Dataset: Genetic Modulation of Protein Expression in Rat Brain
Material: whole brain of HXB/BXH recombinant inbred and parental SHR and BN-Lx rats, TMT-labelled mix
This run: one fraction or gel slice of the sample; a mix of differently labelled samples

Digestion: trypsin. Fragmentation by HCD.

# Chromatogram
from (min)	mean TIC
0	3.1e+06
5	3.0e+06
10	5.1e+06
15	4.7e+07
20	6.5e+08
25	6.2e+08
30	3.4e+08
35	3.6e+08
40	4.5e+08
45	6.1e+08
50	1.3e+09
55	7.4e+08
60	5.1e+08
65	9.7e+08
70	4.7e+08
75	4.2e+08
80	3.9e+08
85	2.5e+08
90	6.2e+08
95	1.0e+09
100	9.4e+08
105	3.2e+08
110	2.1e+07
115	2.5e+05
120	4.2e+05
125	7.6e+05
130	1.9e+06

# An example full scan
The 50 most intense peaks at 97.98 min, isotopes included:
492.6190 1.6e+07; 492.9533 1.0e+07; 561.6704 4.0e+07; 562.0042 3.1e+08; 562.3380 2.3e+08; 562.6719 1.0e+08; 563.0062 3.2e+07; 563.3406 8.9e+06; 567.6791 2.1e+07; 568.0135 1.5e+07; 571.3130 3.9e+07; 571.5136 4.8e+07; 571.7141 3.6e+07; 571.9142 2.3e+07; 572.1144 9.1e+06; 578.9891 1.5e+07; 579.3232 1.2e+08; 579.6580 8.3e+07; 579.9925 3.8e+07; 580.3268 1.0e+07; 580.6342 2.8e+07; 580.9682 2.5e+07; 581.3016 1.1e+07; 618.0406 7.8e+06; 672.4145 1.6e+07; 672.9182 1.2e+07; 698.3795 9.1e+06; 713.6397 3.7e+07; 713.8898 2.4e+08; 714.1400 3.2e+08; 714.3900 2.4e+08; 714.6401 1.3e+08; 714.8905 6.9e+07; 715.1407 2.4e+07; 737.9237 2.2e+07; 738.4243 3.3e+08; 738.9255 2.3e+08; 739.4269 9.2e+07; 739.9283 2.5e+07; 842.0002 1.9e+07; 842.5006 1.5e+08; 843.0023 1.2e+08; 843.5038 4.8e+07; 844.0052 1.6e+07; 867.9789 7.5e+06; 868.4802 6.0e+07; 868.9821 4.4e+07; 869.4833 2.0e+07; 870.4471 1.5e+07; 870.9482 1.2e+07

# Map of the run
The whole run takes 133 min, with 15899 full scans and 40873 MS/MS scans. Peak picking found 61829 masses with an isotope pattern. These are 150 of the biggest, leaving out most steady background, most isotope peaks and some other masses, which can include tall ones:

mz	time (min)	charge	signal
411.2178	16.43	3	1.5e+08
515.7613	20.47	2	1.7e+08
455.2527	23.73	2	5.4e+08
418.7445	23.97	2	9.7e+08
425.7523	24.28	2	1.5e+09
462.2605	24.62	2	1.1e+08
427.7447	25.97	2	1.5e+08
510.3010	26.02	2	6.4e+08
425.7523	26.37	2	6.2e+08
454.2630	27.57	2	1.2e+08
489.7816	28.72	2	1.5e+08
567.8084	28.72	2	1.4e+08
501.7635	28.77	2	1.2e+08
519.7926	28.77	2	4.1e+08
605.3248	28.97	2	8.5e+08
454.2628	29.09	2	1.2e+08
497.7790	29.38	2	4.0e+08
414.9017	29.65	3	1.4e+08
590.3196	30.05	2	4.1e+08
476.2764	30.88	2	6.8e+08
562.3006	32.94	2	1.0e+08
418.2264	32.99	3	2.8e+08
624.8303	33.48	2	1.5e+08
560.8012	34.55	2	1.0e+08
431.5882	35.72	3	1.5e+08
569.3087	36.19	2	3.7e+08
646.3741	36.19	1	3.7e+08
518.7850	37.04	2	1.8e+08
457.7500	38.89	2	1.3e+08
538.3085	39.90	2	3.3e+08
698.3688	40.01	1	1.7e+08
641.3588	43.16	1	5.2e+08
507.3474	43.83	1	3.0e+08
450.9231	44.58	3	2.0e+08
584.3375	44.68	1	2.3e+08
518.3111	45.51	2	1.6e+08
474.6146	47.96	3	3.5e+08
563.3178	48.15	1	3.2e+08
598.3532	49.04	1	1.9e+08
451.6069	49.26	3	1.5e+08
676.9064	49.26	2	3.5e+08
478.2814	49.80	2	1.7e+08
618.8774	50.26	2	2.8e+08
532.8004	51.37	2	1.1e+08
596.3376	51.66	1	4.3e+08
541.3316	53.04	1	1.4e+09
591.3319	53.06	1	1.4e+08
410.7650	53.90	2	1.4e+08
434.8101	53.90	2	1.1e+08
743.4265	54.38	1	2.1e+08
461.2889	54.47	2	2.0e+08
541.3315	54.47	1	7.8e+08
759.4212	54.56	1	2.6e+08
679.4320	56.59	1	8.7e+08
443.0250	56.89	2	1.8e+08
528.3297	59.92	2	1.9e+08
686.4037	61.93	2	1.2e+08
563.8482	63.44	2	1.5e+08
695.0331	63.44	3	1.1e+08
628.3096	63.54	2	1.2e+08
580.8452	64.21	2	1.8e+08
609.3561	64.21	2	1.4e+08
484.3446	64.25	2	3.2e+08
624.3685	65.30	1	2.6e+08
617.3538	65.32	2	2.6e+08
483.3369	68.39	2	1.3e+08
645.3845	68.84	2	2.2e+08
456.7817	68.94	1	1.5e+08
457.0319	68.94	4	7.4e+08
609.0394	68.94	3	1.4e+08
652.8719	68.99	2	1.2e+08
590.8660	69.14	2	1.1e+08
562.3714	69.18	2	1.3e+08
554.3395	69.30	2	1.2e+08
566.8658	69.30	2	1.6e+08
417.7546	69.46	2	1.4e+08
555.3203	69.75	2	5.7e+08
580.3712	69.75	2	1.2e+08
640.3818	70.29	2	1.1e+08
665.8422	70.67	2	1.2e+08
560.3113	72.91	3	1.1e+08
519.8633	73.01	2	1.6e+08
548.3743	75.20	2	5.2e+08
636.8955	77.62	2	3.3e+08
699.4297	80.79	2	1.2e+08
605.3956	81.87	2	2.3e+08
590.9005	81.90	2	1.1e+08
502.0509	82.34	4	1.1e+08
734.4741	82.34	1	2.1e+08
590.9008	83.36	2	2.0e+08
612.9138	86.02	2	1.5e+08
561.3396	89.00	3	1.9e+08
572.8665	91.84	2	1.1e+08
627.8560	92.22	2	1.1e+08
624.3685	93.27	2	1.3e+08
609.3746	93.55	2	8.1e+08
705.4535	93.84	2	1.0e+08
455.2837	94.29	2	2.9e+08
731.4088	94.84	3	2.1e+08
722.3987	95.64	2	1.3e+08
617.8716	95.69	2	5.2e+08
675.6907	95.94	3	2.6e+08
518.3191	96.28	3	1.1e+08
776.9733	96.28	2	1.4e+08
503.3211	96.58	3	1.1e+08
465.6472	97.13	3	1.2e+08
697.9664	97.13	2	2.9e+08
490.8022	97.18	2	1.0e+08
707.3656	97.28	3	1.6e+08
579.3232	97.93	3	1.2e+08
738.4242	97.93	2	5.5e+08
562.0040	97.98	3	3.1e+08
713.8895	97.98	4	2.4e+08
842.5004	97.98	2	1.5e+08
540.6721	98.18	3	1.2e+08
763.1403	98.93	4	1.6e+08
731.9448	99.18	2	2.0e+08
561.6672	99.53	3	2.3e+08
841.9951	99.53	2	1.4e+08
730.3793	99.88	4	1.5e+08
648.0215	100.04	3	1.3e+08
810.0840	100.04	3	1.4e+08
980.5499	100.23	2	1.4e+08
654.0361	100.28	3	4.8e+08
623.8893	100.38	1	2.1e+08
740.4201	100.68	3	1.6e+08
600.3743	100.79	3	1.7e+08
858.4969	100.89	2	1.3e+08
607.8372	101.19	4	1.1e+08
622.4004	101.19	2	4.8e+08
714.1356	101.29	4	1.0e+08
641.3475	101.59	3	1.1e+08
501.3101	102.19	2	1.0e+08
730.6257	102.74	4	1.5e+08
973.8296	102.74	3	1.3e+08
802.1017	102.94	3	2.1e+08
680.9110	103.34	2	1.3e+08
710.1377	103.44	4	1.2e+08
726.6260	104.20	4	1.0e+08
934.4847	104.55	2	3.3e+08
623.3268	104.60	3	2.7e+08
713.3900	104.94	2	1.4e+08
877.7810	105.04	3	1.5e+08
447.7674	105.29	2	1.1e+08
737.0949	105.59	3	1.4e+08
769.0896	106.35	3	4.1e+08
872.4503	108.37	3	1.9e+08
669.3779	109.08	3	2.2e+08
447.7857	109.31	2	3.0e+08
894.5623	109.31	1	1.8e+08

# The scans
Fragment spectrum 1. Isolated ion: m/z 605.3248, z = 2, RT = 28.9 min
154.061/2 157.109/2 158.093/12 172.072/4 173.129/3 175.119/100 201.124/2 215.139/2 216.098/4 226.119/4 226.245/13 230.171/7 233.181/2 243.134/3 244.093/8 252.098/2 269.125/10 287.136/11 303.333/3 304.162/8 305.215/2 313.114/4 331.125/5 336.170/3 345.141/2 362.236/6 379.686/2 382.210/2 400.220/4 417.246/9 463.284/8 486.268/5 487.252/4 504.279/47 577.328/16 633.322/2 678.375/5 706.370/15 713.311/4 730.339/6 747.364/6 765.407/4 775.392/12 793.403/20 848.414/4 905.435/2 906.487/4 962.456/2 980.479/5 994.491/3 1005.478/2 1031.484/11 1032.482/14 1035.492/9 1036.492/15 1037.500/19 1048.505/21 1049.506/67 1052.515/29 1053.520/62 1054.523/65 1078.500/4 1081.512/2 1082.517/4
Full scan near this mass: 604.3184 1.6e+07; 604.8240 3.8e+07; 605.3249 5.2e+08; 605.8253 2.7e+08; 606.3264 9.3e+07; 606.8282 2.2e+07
Assigned peaks:
- 157.109: y1-H2O
- 158.093: y1-NH3
- 173.129: internal-SL-CO
- 175.119: y1
- 201.124: internal-SL
- 215.139: internal-LE-CO
- 216.098: internal-TN
- 243.134: internal-LE
- 244.093: internal-NE
- 287.136: y2-NH3
- 304.162: y2
- 305.215: cleaved tag
- 313.114: internal-NES-H2O
- 331.125: internal-NES
- 345.141: internal-TNE
- 362.236: b1
- 400.220: y3-NH3
- 417.246: y3
- 463.284: b2
- 486.268: y4-H2O
- 487.252: y4-NH3
- 504.279: y4
- 577.328: b3
- 633.322: y5
- 678.375: a4
- 706.370: b4
- 730.339: y6-NH3
- 747.364: y6
- 765.407: a5
- 775.392: b5-H2O
- 793.403: b5
- 848.414: y7
- 906.487: b6
ID: (+304.21)-GTNESLER, 0.99

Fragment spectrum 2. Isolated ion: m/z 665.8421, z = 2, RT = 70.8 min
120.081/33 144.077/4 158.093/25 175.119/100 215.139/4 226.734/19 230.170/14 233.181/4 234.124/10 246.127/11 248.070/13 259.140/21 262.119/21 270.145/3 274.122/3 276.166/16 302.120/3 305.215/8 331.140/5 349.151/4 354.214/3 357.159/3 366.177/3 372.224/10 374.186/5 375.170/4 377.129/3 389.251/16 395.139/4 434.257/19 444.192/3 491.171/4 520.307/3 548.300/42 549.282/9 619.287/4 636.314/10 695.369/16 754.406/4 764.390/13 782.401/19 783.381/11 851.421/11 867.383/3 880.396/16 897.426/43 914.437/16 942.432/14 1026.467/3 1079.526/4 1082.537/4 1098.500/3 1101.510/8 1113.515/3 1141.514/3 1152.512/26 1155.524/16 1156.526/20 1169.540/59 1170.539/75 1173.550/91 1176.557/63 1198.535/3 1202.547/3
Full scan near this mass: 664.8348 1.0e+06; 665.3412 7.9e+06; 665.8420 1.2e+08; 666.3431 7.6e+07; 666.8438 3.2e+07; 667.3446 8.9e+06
Assigned peaks:
- 120.081: F immonium
- 158.093: y1-NH3
- 175.119: y1
- 215.139: internal-LT
- 234.124: internal-NF-CO
- 246.127: internal-C(+57.02)L-CO
- 248.070: internal-SC(+57.02)
- 259.140: y2-NH3
- 262.119: internal-NF
- 274.122: internal-C(+57.02)L
- 276.166: y2
- 305.215: cleaved tag
- 331.140: internal-NFS-H2O
- 349.151: internal-NFS
- 357.159: internal-C(+57.02)LT-H2O
- 372.224: y3-NH3
- 375.170: internal-C(+57.02)LT
- 377.129: internal-FSC(+57.02)-H2O
- 389.251: y3
- 395.139: internal-FSC(+57.02)
- 434.257: b1
- 520.307: a2
- 548.300: b2
- 549.282: y4
- 619.287: y5-NH3
- 636.314: y5
- 695.369: b3
- 754.406: a4
- 764.390: b4-H2O
- 782.401: b4
- 783.381: y6
- 880.396: y7-NH3
- 897.426: y7
- 914.437: a5
- 942.432: b5
ID: (+304.21)-ENFSC(+57.02)LTR, 0.99

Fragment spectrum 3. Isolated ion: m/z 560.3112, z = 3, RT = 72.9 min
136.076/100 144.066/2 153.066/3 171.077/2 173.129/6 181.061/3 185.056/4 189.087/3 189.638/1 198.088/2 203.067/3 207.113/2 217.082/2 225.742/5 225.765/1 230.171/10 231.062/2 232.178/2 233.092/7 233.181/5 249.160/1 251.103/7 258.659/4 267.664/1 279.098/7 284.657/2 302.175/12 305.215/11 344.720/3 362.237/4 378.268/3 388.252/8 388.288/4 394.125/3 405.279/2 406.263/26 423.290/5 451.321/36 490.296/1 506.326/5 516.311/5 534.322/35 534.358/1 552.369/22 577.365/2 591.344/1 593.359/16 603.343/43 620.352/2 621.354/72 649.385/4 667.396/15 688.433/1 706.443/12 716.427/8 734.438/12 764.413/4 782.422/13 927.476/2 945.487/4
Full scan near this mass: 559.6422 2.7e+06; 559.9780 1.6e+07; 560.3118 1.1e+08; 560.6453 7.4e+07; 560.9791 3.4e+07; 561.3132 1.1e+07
Assigned peaks:
- 136.076: Y immonium
- 189.087: internal-DT-CO
- 203.067: internal-DD-CO
- 217.082: internal-DT
- 231.062: internal-DD
- 251.103: internal-YD-CO
- 279.098: internal-YD
- 305.215: cleaved tag
- 378.268: a1
- 394.125: internal-YDD
- 406.263: b1
- 451.321: y1
- 506.326: a2
- 516.311: b2-H2O
- 534.322: b2
- 534.358: y2-H2O
- 552.369: y2
- 593.359: a3
- 603.343: b3-H2O
- 621.354: b3
- 649.385: y3-H2O
- 667.396: y3
- 706.443: a4
- 716.427: b4-H2O
- 734.438: b4
- 764.413: y4-H2O
- 782.422: y4
- 927.476: y5-H2O
- 945.487: y5
ID: (+304.21)-TQSIYDDTK(+304.21), 0.99

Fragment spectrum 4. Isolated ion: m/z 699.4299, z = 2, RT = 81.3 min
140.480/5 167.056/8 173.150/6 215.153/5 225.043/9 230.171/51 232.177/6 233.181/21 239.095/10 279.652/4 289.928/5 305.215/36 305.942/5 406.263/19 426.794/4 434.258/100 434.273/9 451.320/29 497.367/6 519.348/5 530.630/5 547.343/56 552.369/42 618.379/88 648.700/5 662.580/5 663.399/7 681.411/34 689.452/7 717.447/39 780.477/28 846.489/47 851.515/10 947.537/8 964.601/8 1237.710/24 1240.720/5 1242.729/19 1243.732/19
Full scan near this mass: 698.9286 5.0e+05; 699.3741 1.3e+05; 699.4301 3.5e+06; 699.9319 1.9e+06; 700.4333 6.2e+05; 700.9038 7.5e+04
Assigned peaks:
- 305.215: cleaved tag
- 406.263: a1
- 434.258: b1
- 451.320: y1
- 519.348: a2
- 547.343: b2
- 552.369: y2
- 618.379: b3
- 663.399: y3-H2O
- 681.411: y3
- 689.452: a4
- 717.447: b4
- 780.477: y4
- 846.489: b5
- 851.515: y5
- 947.537: b6
- 964.601: y6
ID: (+304.21)-ELAVETK(+304.21), 0.99

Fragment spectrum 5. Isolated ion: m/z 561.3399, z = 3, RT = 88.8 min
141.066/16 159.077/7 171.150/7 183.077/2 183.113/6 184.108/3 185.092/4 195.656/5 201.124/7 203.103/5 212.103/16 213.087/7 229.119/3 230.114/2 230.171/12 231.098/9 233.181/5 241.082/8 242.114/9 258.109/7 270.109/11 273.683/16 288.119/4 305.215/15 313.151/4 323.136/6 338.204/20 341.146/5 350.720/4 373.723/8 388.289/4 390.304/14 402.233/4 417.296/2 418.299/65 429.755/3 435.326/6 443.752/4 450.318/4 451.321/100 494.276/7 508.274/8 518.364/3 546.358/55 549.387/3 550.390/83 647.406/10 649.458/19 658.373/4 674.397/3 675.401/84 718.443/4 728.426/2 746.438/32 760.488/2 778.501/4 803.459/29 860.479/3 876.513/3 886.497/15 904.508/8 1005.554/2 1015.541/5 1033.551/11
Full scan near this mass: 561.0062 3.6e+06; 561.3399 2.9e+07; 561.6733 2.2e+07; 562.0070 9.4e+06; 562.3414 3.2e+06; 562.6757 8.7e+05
Assigned peaks:
- 141.066: internal-GT-H2O
- 159.077: internal-GT
- 201.124: internal-EV-CO
- 203.103: internal-TE-CO
- 212.103: internal-AGT-H2O
- 213.087: internal-TE-H2O
- 229.119: internal-EV
- 230.114: internal-AGT
- 231.098: internal-TE
- 258.109: internal-QE
- 270.109: internal-GTE-H2O
- 288.119: internal-GTE
- 305.215: cleaved tag
- 390.304: a1
- 418.299: b1
- 451.321: y1
- 518.364: a2
- 546.358: b2
- 550.390: y2
- 647.406: a3
- 649.458: y3
- 658.373: b3-NH3
- 675.401: b3
- 718.443: a4
- 728.426: b4-H2O
- 746.438: b4
- 760.488: y4-H2O
- 778.501: y4
- 803.459: b5
- 876.513: a6
- 886.497: b6-H2O
- 904.508: b6
- 1005.554: a7
- 1015.541: b7-H2O
- 1033.551: b7
ID: (+304.21)-IQEAGTEVVK(+304.21), 0.99

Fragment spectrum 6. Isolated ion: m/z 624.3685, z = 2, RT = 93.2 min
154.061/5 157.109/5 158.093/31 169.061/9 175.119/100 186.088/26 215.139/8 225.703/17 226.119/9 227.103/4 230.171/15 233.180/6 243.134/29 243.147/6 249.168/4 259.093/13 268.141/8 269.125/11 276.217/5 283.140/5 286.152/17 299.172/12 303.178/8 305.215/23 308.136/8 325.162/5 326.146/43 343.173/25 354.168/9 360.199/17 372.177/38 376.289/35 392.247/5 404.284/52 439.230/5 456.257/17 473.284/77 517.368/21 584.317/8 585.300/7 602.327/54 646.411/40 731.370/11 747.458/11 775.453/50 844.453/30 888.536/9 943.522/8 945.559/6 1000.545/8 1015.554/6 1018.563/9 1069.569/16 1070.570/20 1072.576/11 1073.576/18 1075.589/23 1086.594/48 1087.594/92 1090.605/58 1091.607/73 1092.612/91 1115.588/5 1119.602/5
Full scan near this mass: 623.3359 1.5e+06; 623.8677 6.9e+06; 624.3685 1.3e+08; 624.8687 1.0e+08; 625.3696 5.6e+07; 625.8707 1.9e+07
Assigned peaks:
- 157.109: y1-H2O
- 158.093: y1-NH3
- 175.119: y1
- 186.088: internal-GQ
- 215.139: internal-LE-CO
- 243.134: internal-LE
- 259.093: internal-EE
- 286.152: y2-NH3
- 299.172: internal-LGQ
- 303.178: y2
- 305.215: cleaved tag
- 343.173: y3-NH3
- 354.168: internal-LEE-H2O
- 360.199: y3
- 372.177: internal-LEE
- 376.289: a1
- 404.284: b1
- 456.257: y4-NH3
- 473.284: y4
- 517.368: b2
- 584.317: y5-H2O
- 585.300: y5-NH3
- 602.327: y5
- 646.411: b3
- 731.370: y6
- 747.458: a4
- 775.453: b4
- 844.453: y7
- 888.536: b5
- 945.559: b6
ID: (+304.21)-VLEELGQR, 0.99

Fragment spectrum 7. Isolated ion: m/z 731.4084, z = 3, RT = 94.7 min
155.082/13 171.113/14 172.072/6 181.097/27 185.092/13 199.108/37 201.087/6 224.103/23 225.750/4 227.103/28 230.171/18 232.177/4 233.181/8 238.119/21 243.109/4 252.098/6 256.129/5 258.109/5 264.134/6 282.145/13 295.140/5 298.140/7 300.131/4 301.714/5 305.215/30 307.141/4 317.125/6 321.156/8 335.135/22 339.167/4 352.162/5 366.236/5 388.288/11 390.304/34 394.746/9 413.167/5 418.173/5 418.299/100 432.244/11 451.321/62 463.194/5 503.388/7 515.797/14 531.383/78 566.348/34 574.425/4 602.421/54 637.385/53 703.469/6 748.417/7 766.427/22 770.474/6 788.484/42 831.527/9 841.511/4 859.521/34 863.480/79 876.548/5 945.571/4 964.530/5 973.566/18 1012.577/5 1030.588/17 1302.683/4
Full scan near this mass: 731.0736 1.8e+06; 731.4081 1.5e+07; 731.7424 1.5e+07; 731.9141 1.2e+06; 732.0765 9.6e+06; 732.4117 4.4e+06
Assigned peaks:
- 155.082: internal-GP
- 171.113: internal-PT-CO
- 172.072: internal-NG
- 181.097: internal-PT-H2O
- 199.108: internal-PT
- 201.087: internal-AE
- 227.103: internal-PE
- 238.119: internal-GPT-H2O
- 243.109: internal-GAN
- 256.129: internal-GPT
- 258.109: internal-AEG
- 298.140: internal-PEA
- 300.131: internal-GANG
- 305.215: cleaved tag
- 390.304: a1
- 413.167: internal-PEAD
- 418.299: b1
- 432.244: y5++
- 451.321: y1
- 503.388: a2
- 531.383: b2
- 566.348: y2
- 574.425: a3
- 602.421: b3
- 637.385: y3
- 748.417: y4-H2O
- 766.427: y4
- 770.474: b5-H2O
- 788.484: b5
- 831.527: a6
- 841.511: b6-H2O
- 859.521: b6
- 863.480: y5
- 945.571: a7
- 964.530: y6
- 973.566: b7
- 1012.577: b8-H2O
- 1030.588: b8
ID: (+304.21)-IIAEGANGPTTPEADK(+304.21), 0.99

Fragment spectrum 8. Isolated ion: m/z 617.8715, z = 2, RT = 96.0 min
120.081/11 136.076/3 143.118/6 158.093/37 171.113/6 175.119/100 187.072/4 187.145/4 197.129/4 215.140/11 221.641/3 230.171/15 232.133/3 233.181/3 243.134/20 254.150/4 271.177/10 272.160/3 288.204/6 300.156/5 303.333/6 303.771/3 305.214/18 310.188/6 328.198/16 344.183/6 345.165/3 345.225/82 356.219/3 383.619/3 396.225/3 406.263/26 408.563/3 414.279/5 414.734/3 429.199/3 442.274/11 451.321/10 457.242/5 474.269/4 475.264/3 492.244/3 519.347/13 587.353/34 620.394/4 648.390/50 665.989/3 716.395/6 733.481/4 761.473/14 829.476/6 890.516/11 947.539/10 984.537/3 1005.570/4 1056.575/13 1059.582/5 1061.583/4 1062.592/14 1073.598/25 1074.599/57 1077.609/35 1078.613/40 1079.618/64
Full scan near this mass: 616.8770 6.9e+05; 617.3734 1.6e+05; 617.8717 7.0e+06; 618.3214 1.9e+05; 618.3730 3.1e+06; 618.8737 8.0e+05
Assigned peaks:
- 143.118: internal-GL-CO
- 158.093: y1-NH3
- 171.113: internal-GL
- 175.119: y1
- 187.072: internal-EG
- 215.140: internal-IE-CO
- 243.134: internal-IE
- 271.177: y2-NH3
- 288.204: y2
- 300.156: internal-IEG
- 305.214: cleaved tag
- 328.198: y3-NH3
- 345.225: y3
- 356.219: internal-IEI
- 406.263: b1
- 429.199: internal-EIEG
- 457.242: y4-NH3
- 474.269: y4
- 519.347: b2
- 587.353: y5
- 620.394: a3
- 648.390: b3
- 716.395: y6
- 733.481: a4
- 761.473: b4
- 829.476: y7
- 890.516: b5
- 947.539: b6
ID: (+304.21)-TIEIEGLR, 0.99

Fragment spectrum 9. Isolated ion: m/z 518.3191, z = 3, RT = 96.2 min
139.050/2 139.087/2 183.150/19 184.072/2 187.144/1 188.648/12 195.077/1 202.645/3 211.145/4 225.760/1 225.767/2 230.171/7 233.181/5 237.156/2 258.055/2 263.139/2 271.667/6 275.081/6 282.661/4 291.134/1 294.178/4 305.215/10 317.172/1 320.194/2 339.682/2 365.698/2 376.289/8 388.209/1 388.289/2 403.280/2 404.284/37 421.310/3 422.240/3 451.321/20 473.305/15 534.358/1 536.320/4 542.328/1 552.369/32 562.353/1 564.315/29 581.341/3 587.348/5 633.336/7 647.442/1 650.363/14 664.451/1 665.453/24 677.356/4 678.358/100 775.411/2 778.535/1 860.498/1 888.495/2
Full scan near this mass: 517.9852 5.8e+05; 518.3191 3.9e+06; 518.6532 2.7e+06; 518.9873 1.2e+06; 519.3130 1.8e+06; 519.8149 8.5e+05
Assigned peaks:
- 183.150: internal-PI-CO
- 211.145: internal-PI
- 275.081: internal-C(+57.02)N
- 305.215: cleaved tag
- 376.289: a1
- 404.284: b1
- 451.321: y1
- 534.358: y2-H2O
- 536.320: a2
- 552.369: y2
- 564.315: b2
- 647.442: y3-H2O
- 650.363: a3
- 665.453: y3
- 678.358: b3
- 775.411: b4
- 778.535: y4
- 860.498: a5
- 888.495: b5
ID: (+304.21)-VC(+57.02)NPIITK(+304.21), 0.99

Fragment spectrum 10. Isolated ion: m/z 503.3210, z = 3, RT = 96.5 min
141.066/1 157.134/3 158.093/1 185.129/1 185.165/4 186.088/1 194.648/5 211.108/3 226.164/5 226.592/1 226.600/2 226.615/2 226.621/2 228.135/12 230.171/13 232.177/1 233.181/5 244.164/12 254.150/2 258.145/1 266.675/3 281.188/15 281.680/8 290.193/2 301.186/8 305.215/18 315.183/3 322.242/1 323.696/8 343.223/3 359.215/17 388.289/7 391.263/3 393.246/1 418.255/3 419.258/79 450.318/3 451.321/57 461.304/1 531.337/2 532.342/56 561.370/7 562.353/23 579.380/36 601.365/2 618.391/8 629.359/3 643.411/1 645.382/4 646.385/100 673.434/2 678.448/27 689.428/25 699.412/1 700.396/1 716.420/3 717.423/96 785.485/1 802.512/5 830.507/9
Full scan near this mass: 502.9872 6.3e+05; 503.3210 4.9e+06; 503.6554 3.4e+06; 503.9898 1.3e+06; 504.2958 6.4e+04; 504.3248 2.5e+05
Assigned peaks:
- 157.134: internal-AI-CO
- 158.093: internal-NA-CO
- 185.129: internal-AI
- 186.088: internal-NA
- 226.164: y1++
- 228.135: internal-LN
- 281.680: y2-NH3++
- 290.193: y2++
- 305.215: cleaved tag
- 391.263: a1
- 419.258: b1
- 451.321: y1
- 532.342: b2
- 561.370: y2-H2O
- 562.353: y2-NH3
- 579.380: y2
- 618.391: a3
- 629.359: b3-NH3
- 646.385: b3
- 678.448: y3
- 689.428: a4
- 699.412: b4-H2O
- 700.396: b4-NH3
- 717.423: b4
- 802.512: a5
- 830.507: b5
ID: (+304.21)-NLNAIVQK(+304.21), 0.99

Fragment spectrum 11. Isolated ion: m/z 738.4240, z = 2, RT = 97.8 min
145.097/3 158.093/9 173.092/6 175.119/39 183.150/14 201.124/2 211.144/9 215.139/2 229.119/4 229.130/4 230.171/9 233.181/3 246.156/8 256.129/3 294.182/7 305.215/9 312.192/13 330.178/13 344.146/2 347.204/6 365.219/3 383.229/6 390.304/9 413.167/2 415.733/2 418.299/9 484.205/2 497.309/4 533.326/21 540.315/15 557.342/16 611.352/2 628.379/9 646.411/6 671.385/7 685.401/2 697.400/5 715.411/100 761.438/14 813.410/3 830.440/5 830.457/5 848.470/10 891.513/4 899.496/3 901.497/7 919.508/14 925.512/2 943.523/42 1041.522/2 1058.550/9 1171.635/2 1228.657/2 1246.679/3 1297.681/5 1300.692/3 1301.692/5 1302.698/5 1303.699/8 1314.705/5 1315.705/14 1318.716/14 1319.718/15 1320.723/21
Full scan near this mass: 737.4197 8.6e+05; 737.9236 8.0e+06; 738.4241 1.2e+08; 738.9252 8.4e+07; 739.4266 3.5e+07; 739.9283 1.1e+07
Assigned peaks:
- 145.097: internal-TA-CO
- 158.093: y1-NH3
- 173.092: internal-TA
- 175.119: y1
- 183.150: internal-PI-CO
- 201.124: internal-DI-CO
- 211.144: internal-PI
- 215.139: internal-IT
- 229.119: internal-DI
- 229.130: y2-NH3
- 246.156: y2
- 256.129: internal-SAP
- 294.182: internal-PIT-H2O
- 305.215: cleaved tag
- 312.192: internal-PIT
- 330.178: y3-NH3
- 344.146: internal-DID
- 347.204: y3
- 383.229: internal-APIT
- 390.304: a1
- 418.299: b1
- 533.326: b2
- 540.315: y5-NH3
- 557.342: y5
- 611.352: y6-NH3
- 628.379: y6
- 646.411: b3
- 697.400: y7-H2O
- 715.411: y7
- 761.438: b4
- 813.410: y8-NH3
- 830.440: y8
- 830.457: b5-H2O
- 848.470: b5
- 891.513: a6
- 901.497: b6-H2O
- 919.508: b6
- 925.512: y9-H2O
- 943.523: y9
- 1041.522: y10-NH3
- 1058.550: y10
ID: (+304.21)-LDIDSAPITAR, 0.99

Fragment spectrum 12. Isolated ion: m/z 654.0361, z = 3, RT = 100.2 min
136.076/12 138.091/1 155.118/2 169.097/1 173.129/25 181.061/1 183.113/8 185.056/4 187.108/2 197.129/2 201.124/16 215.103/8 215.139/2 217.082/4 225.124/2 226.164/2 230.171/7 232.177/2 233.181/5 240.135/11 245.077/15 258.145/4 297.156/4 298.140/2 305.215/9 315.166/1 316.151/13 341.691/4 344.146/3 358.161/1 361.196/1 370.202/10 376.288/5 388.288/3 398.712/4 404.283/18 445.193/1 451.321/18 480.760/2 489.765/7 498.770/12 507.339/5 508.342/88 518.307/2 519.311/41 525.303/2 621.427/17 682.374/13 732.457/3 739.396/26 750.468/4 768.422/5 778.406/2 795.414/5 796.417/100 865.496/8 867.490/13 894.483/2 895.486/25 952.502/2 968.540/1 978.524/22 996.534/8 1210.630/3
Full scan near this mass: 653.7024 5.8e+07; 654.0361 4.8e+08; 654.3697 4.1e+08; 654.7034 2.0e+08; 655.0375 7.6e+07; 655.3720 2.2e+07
Assigned peaks:
- 136.076: Y immonium
- 173.129: internal-VT-CO
- 183.113: internal-VT-H2O
- 187.108: internal-VD-CO
- 201.124: internal-VT
- 215.103: internal-VD
- 217.082: internal-DE-CO
- 226.164: y1++
- 240.135: internal-GVT-H2O
- 245.077: internal-DE
- 258.145: internal-GVT
- 298.140: internal-TVD-H2O
- 305.215: cleaved tag
- 315.166: internal-GGVT
- 316.151: internal-TVD
- 344.146: internal-VDE
- 358.161: internal-DEL
- 376.288: a1
- 404.283: b1
- 445.193: internal-TVDE
- 451.321: y1
- 508.342: y2
- 519.311: b2
- 621.427: y3
- 682.374: b3
- 732.457: y4-H2O
- 739.396: b4
- 750.468: y4
- 768.422: a5
- 778.406: b5-H2O
- 796.417: b5
- 865.496: y5
- 867.490: a6
- 895.486: b6
- 968.540: a7
- 978.524: b7-H2O
- 996.534: b7
- 1210.630: b9
ID: (+304.21)-VDYGGVTVDELGK(+304.21), 0.99

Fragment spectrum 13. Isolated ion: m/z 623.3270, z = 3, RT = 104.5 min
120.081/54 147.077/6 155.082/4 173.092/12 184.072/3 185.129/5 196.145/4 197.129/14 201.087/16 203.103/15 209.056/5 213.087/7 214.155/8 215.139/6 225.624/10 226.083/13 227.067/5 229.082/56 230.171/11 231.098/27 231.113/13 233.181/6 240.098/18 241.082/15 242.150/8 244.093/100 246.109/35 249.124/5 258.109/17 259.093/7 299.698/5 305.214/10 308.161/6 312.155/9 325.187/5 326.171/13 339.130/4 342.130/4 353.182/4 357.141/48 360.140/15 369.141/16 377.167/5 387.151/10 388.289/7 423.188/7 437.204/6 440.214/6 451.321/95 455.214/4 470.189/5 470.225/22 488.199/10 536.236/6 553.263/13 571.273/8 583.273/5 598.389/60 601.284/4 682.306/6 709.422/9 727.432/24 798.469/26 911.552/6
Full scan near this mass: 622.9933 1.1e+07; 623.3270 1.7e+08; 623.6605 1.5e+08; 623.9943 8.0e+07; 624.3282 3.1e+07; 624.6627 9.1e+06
Assigned peaks:
- 120.081: F immonium
- 185.129: internal-IA
- 197.129: internal-LT-H2O
- 201.087: a2
- 203.103: internal-TE-CO
- 213.087: internal-TE-H2O
- 214.155: internal-QL-CO
- 215.139: internal-LT
- 229.082: b2
- 231.098: internal-TE
- 240.098: internal-EQ-H2O
- 241.082: internal-EE-H2O
- 242.150: internal-QL
- 244.093: internal-DQ
- 258.109: internal-EQ
- 259.093: internal-EE
- 299.698: y2++
- 305.214: cleaved tag
- 339.130: b3-H2O
- 342.130: internal-TEE-H2O
- 357.141: b3
- 360.140: internal-TEE
- 369.141: internal-EEQ-H2O
- 387.151: internal-EEQ
- 451.321: y1
- 470.225: b4
- 488.199: internal-TEEQ
- 553.263: b5-H2O
- 571.273: b5
- 598.389: y2
- 682.306: b6-H2O
- 709.422: y3-H2O
- 727.432: y3
- 798.469: y4
- 911.552: y5
ID: (+42.01)-ADQLTEEQIAEFK(+304.21), 0.99

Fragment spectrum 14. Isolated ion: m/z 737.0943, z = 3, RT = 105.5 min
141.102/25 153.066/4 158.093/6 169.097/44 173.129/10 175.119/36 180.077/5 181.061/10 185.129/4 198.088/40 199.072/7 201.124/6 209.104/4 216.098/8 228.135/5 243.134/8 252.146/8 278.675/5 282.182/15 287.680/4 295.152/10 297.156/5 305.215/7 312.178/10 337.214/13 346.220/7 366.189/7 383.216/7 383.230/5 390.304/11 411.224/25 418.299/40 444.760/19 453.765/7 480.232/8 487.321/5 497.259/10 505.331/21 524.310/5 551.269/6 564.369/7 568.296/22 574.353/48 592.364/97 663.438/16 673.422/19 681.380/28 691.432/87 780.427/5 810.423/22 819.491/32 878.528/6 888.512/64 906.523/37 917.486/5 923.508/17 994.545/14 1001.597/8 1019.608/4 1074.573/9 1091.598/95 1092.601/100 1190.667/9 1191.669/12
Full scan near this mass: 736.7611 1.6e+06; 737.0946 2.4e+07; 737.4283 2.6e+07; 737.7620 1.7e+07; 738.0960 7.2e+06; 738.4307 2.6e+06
Assigned peaks:
- 141.102: internal-PA-CO
- 158.093: y1-NH3
- 169.097: internal-PA
- 173.129: internal-SI-CO
- 175.119: y1
- 185.129: internal-AL
- 198.088: internal-QS-H2O
- 201.124: internal-SI
- 209.104: internal-AH
- 216.098: internal-QS
- 228.135: internal-VQ
- 243.134: internal-LE
- 282.182: internal-PAL
- 295.152: y2-NH3
- 305.215: cleaved tag
- 312.178: y2
- 366.189: y3-NH3
- 383.216: y3
- 390.304: a1
- 411.224: internal-PALE
- 418.299: b1
- 480.232: y4-NH3
- 487.321: b2-H2O
- 497.259: y4
- 505.331: b2
- 524.310: internal-PALEI
- 551.269: y5-NH3
- 564.369: a3
- 568.296: y5
- 574.353: b3-H2O
- 592.364: b3
- 663.438: a4
- 673.422: b4-H2O
- 681.380: y6
- 691.432: b4
- 810.423: y7
- 819.491: b5
- 878.528: a6
- 888.512: b6-H2O
- 906.523: b6
- 923.508: y8
- 994.545: y9
- 1001.597: b7-H2O
- 1019.608: b7
- 1074.573: y10-NH3
- 1091.598: y10
- 1092.601: y10 isotope
- 1190.667: y11
- 1191.669: y11 isotope
ID: (+304.21)-ISSVQSIVPALEIANAHR, 0.99

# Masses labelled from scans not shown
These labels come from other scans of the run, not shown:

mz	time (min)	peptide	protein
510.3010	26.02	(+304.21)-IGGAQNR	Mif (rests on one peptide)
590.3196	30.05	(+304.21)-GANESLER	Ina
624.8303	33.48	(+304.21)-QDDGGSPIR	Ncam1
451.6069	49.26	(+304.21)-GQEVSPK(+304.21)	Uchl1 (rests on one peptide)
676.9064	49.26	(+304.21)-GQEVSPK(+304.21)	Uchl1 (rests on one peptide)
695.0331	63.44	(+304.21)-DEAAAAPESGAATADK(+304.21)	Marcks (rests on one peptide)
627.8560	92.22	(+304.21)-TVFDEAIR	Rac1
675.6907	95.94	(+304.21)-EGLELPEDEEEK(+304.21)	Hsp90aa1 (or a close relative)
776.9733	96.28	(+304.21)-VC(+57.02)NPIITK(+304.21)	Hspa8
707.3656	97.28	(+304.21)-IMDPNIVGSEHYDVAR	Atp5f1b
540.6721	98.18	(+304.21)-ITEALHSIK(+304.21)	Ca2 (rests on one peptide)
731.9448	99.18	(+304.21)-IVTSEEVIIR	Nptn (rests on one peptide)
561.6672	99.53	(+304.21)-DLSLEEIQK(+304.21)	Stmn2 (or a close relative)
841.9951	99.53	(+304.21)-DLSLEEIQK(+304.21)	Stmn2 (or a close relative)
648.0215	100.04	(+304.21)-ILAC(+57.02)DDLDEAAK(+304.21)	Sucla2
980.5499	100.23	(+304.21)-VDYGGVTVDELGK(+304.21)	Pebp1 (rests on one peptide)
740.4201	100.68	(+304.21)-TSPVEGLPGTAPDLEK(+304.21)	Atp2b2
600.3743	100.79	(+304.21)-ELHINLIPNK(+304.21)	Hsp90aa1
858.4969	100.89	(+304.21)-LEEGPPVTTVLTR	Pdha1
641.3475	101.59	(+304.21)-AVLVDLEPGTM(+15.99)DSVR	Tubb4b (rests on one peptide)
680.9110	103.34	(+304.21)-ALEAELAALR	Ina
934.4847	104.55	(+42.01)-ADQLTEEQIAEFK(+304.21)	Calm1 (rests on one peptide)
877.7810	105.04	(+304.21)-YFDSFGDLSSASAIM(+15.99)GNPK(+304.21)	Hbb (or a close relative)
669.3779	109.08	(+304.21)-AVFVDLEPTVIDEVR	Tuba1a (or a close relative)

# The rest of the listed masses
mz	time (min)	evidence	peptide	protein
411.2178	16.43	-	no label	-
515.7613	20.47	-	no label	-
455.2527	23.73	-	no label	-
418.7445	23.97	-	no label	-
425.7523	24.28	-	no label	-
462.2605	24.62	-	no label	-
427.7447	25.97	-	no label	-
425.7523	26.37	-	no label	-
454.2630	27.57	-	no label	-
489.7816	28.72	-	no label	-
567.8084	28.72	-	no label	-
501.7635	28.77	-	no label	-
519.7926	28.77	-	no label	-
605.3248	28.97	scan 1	(+304.21)-GTNESLER	Vim (or a close relative)
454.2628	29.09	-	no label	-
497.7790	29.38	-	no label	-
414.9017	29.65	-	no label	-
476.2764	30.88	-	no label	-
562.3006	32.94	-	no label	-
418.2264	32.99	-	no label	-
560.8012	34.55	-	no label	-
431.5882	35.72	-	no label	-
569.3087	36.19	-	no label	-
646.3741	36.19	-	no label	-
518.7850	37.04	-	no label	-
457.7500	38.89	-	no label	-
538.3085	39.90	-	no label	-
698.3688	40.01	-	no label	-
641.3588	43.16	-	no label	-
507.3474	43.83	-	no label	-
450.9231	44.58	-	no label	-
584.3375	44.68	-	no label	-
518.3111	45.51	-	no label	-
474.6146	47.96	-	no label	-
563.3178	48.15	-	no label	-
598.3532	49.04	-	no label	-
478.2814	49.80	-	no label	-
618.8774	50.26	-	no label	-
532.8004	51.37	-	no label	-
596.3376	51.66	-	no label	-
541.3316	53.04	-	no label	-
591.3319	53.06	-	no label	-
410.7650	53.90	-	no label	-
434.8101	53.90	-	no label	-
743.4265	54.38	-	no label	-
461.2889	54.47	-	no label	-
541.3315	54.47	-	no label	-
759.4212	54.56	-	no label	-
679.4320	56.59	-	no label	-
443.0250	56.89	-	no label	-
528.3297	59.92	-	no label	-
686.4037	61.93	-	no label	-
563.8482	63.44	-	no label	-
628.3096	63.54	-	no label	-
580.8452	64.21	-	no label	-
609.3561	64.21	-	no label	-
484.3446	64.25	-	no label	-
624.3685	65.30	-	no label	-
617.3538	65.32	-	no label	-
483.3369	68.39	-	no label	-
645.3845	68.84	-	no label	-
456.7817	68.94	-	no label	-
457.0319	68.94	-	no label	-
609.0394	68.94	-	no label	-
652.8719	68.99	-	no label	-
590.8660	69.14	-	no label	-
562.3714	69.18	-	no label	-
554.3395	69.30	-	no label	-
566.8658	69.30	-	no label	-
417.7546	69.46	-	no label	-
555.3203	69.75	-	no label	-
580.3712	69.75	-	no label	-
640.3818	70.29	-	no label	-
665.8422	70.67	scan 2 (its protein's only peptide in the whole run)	(+304.21)-ENFSC(+57.02)LTR	Mdh1 (rests on one peptide)
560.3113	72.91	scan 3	(+304.21)-TQSIYDDTK(+304.21)	a variant or close relative of Slc1a2
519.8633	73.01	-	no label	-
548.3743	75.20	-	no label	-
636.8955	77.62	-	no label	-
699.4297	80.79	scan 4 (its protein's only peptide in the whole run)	(+304.21)-ELAVETK(+304.21)	Nsf (rests on one peptide)
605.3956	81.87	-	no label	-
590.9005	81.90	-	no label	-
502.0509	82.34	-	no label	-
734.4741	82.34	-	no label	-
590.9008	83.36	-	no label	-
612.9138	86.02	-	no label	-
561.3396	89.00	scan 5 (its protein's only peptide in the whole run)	(+304.21)-IQEAGTEVVK(+304.21)	Mdh2 (rests on one peptide)
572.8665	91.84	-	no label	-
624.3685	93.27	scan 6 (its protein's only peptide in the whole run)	(+304.21)-VLEELGQR	Hsph1 (rests on one peptide)
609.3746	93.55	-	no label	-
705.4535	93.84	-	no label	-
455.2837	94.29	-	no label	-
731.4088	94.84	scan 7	(+304.21)-IIAEGANGPTTPEADK(+304.21)	Glud1
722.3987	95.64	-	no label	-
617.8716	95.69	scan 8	(+304.21)-TIEIEGLR	Ina
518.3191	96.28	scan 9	(+304.21)-VC(+57.02)NPIITK(+304.21)	Hspa8
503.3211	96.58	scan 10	(+304.21)-NLNAIVQK(+304.21)	Coro1a
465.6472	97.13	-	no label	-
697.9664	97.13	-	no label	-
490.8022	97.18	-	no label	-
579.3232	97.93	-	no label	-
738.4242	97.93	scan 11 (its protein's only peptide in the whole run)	(+304.21)-LDIDSAPITAR	Pkm (rests on one peptide)
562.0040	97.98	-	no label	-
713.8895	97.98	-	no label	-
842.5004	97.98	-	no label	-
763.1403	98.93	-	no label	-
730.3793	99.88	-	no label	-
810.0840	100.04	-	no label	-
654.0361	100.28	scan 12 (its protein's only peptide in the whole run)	(+304.21)-VDYGGVTVDELGK(+304.21)	Pebp1 (rests on one peptide)
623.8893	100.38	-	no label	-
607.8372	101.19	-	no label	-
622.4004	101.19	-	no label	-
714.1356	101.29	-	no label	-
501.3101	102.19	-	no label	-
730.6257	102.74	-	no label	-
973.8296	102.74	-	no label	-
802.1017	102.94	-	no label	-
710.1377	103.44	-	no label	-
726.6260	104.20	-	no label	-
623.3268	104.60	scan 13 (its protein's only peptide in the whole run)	(+42.01)-ADQLTEEQIAEFK(+304.21)	Calm1 (rests on one peptide)
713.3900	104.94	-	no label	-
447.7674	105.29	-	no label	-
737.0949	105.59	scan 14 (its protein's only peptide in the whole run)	(+304.21)-ISSVQSIVPALEIANAHR	Hspd1 (rests on one peptide)
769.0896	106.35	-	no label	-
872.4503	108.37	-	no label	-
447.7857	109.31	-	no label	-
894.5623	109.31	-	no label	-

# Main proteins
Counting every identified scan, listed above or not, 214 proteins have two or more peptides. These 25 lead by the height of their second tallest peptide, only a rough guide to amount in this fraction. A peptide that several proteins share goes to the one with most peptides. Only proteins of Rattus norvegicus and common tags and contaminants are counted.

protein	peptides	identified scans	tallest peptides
Alpha-internexin (Ina, P23565)	4	15	5.2e+08 4.1e+08 1.3e+08
Heat shock protein HSP 90-alpha (Hsp90aa1, P82995)	4	20	5.1e+08 2.6e+08 1.7e+08
Pyruvate dehydrogenase E1 component subunit alpha, somatic form, mitochondrial (Pdha1, P26284)	2	12	1.8e+08 1.3e+08
Glutamate dehydrogenase 1, mitochondrial (Glud1, P10860)	4	10	2.1e+08 9.8e+07 3.7e+07
Dihydropyrimidinase-related protein 2 (Dpysl2, A0A8I6ANE0)	3	8	9.0e+07 8.7e+07 8.1e+05
Excitatory amino acid transporter 2 (Slc1a2, P31596)	3	12	1.1e+08 7.8e+07 0
Spectrin alpha chain, non-erythrocytic 1 (Sptan1, P16086)	4	12	7.6e+07 6.8e+07 4.4e+06
Vimentin (Vim, P31000)	4	9	8.5e+08 5.8e+07 2.9e+06
Glyceraldehyde-3-phosphate dehydrogenase (Gapdh, P04797)	2	3	2.8e+08 5.2e+07
Heat shock cognate 71 kDa protein (Hspa8, P63018)	3	22	1.4e+08 4.8e+07 2.2e+06
V-type proton ATPase 116 kDa subunit a 1 (Atp6v0a1, P25286)	4	11	6.7e+07 4.2e+07 1.8e+07
Neural cell adhesion molecule 2 (Ncam2, Q6RKB3)	3	5	4.5e+07 3.9e+07 4.0e+05
Stathmin-2 (Stmn2, P21818) (or a close relative)	2	5	2.3e+08 3.5e+07
Ras-related C3 botulinum toxin substrate 1 (Rac1, Q6RUV5)	2	9	1.1e+08 2.4e+07
V-type proton ATPase catalytic subunit A (Atp6v1a, A0A1W2Q641)	3	15	3.2e+07 2.1e+07 1.5e+07
Ubiquitin-ribosomal protein eL40 fusion protein (Uba52, P62986) (or a close relative)	2	33	7.7e+07 1.9e+07
NADH dehydrogenase [ubiquinone] flavoprotein 2, mitochondrial (Ndufv2, P19234)	2	3	2.4e+07 1.9e+07
ATP synthase F(1) complex catalytic subunit beta, mitochondrial (Atp5f1b, P10719)	2	29	1.6e+08 1.8e+07
Hemoglobin subunit beta-1 (Hbb, P02091)	3	16	1.5e+08 1.8e+07 2.1e+06
Succinate--CoA ligase [ADP-forming] subunit beta, mitochondrial (Sucla2, A0A8I6A1U8)	2	5	1.3e+08 1.8e+07
Stress-70 protein, mitochondrial (Hspa9, P48721)	4	7	8.1e+07 1.7e+07 5.0e+06
Ubiquitin-conjugating enzyme E2 N (Ube2n, Q9EQX9)	2	7	1.0e+08 1.7e+07
Coiled-coil-helix-coiled-coil-helix domain containing 3 (Chchd3, A0A8I6AD55)	3	6	4.1e+07 1.7e+07 2.0e+06
SRC kinase signaling inhibitor 1 (Srcin1, Q9QXY2)	2	2	2.9e+07 1.7e+07
Dynamin-1 (Dnm1, P21575)	4	10	2.2e+07 1.6e+07 1.4e+07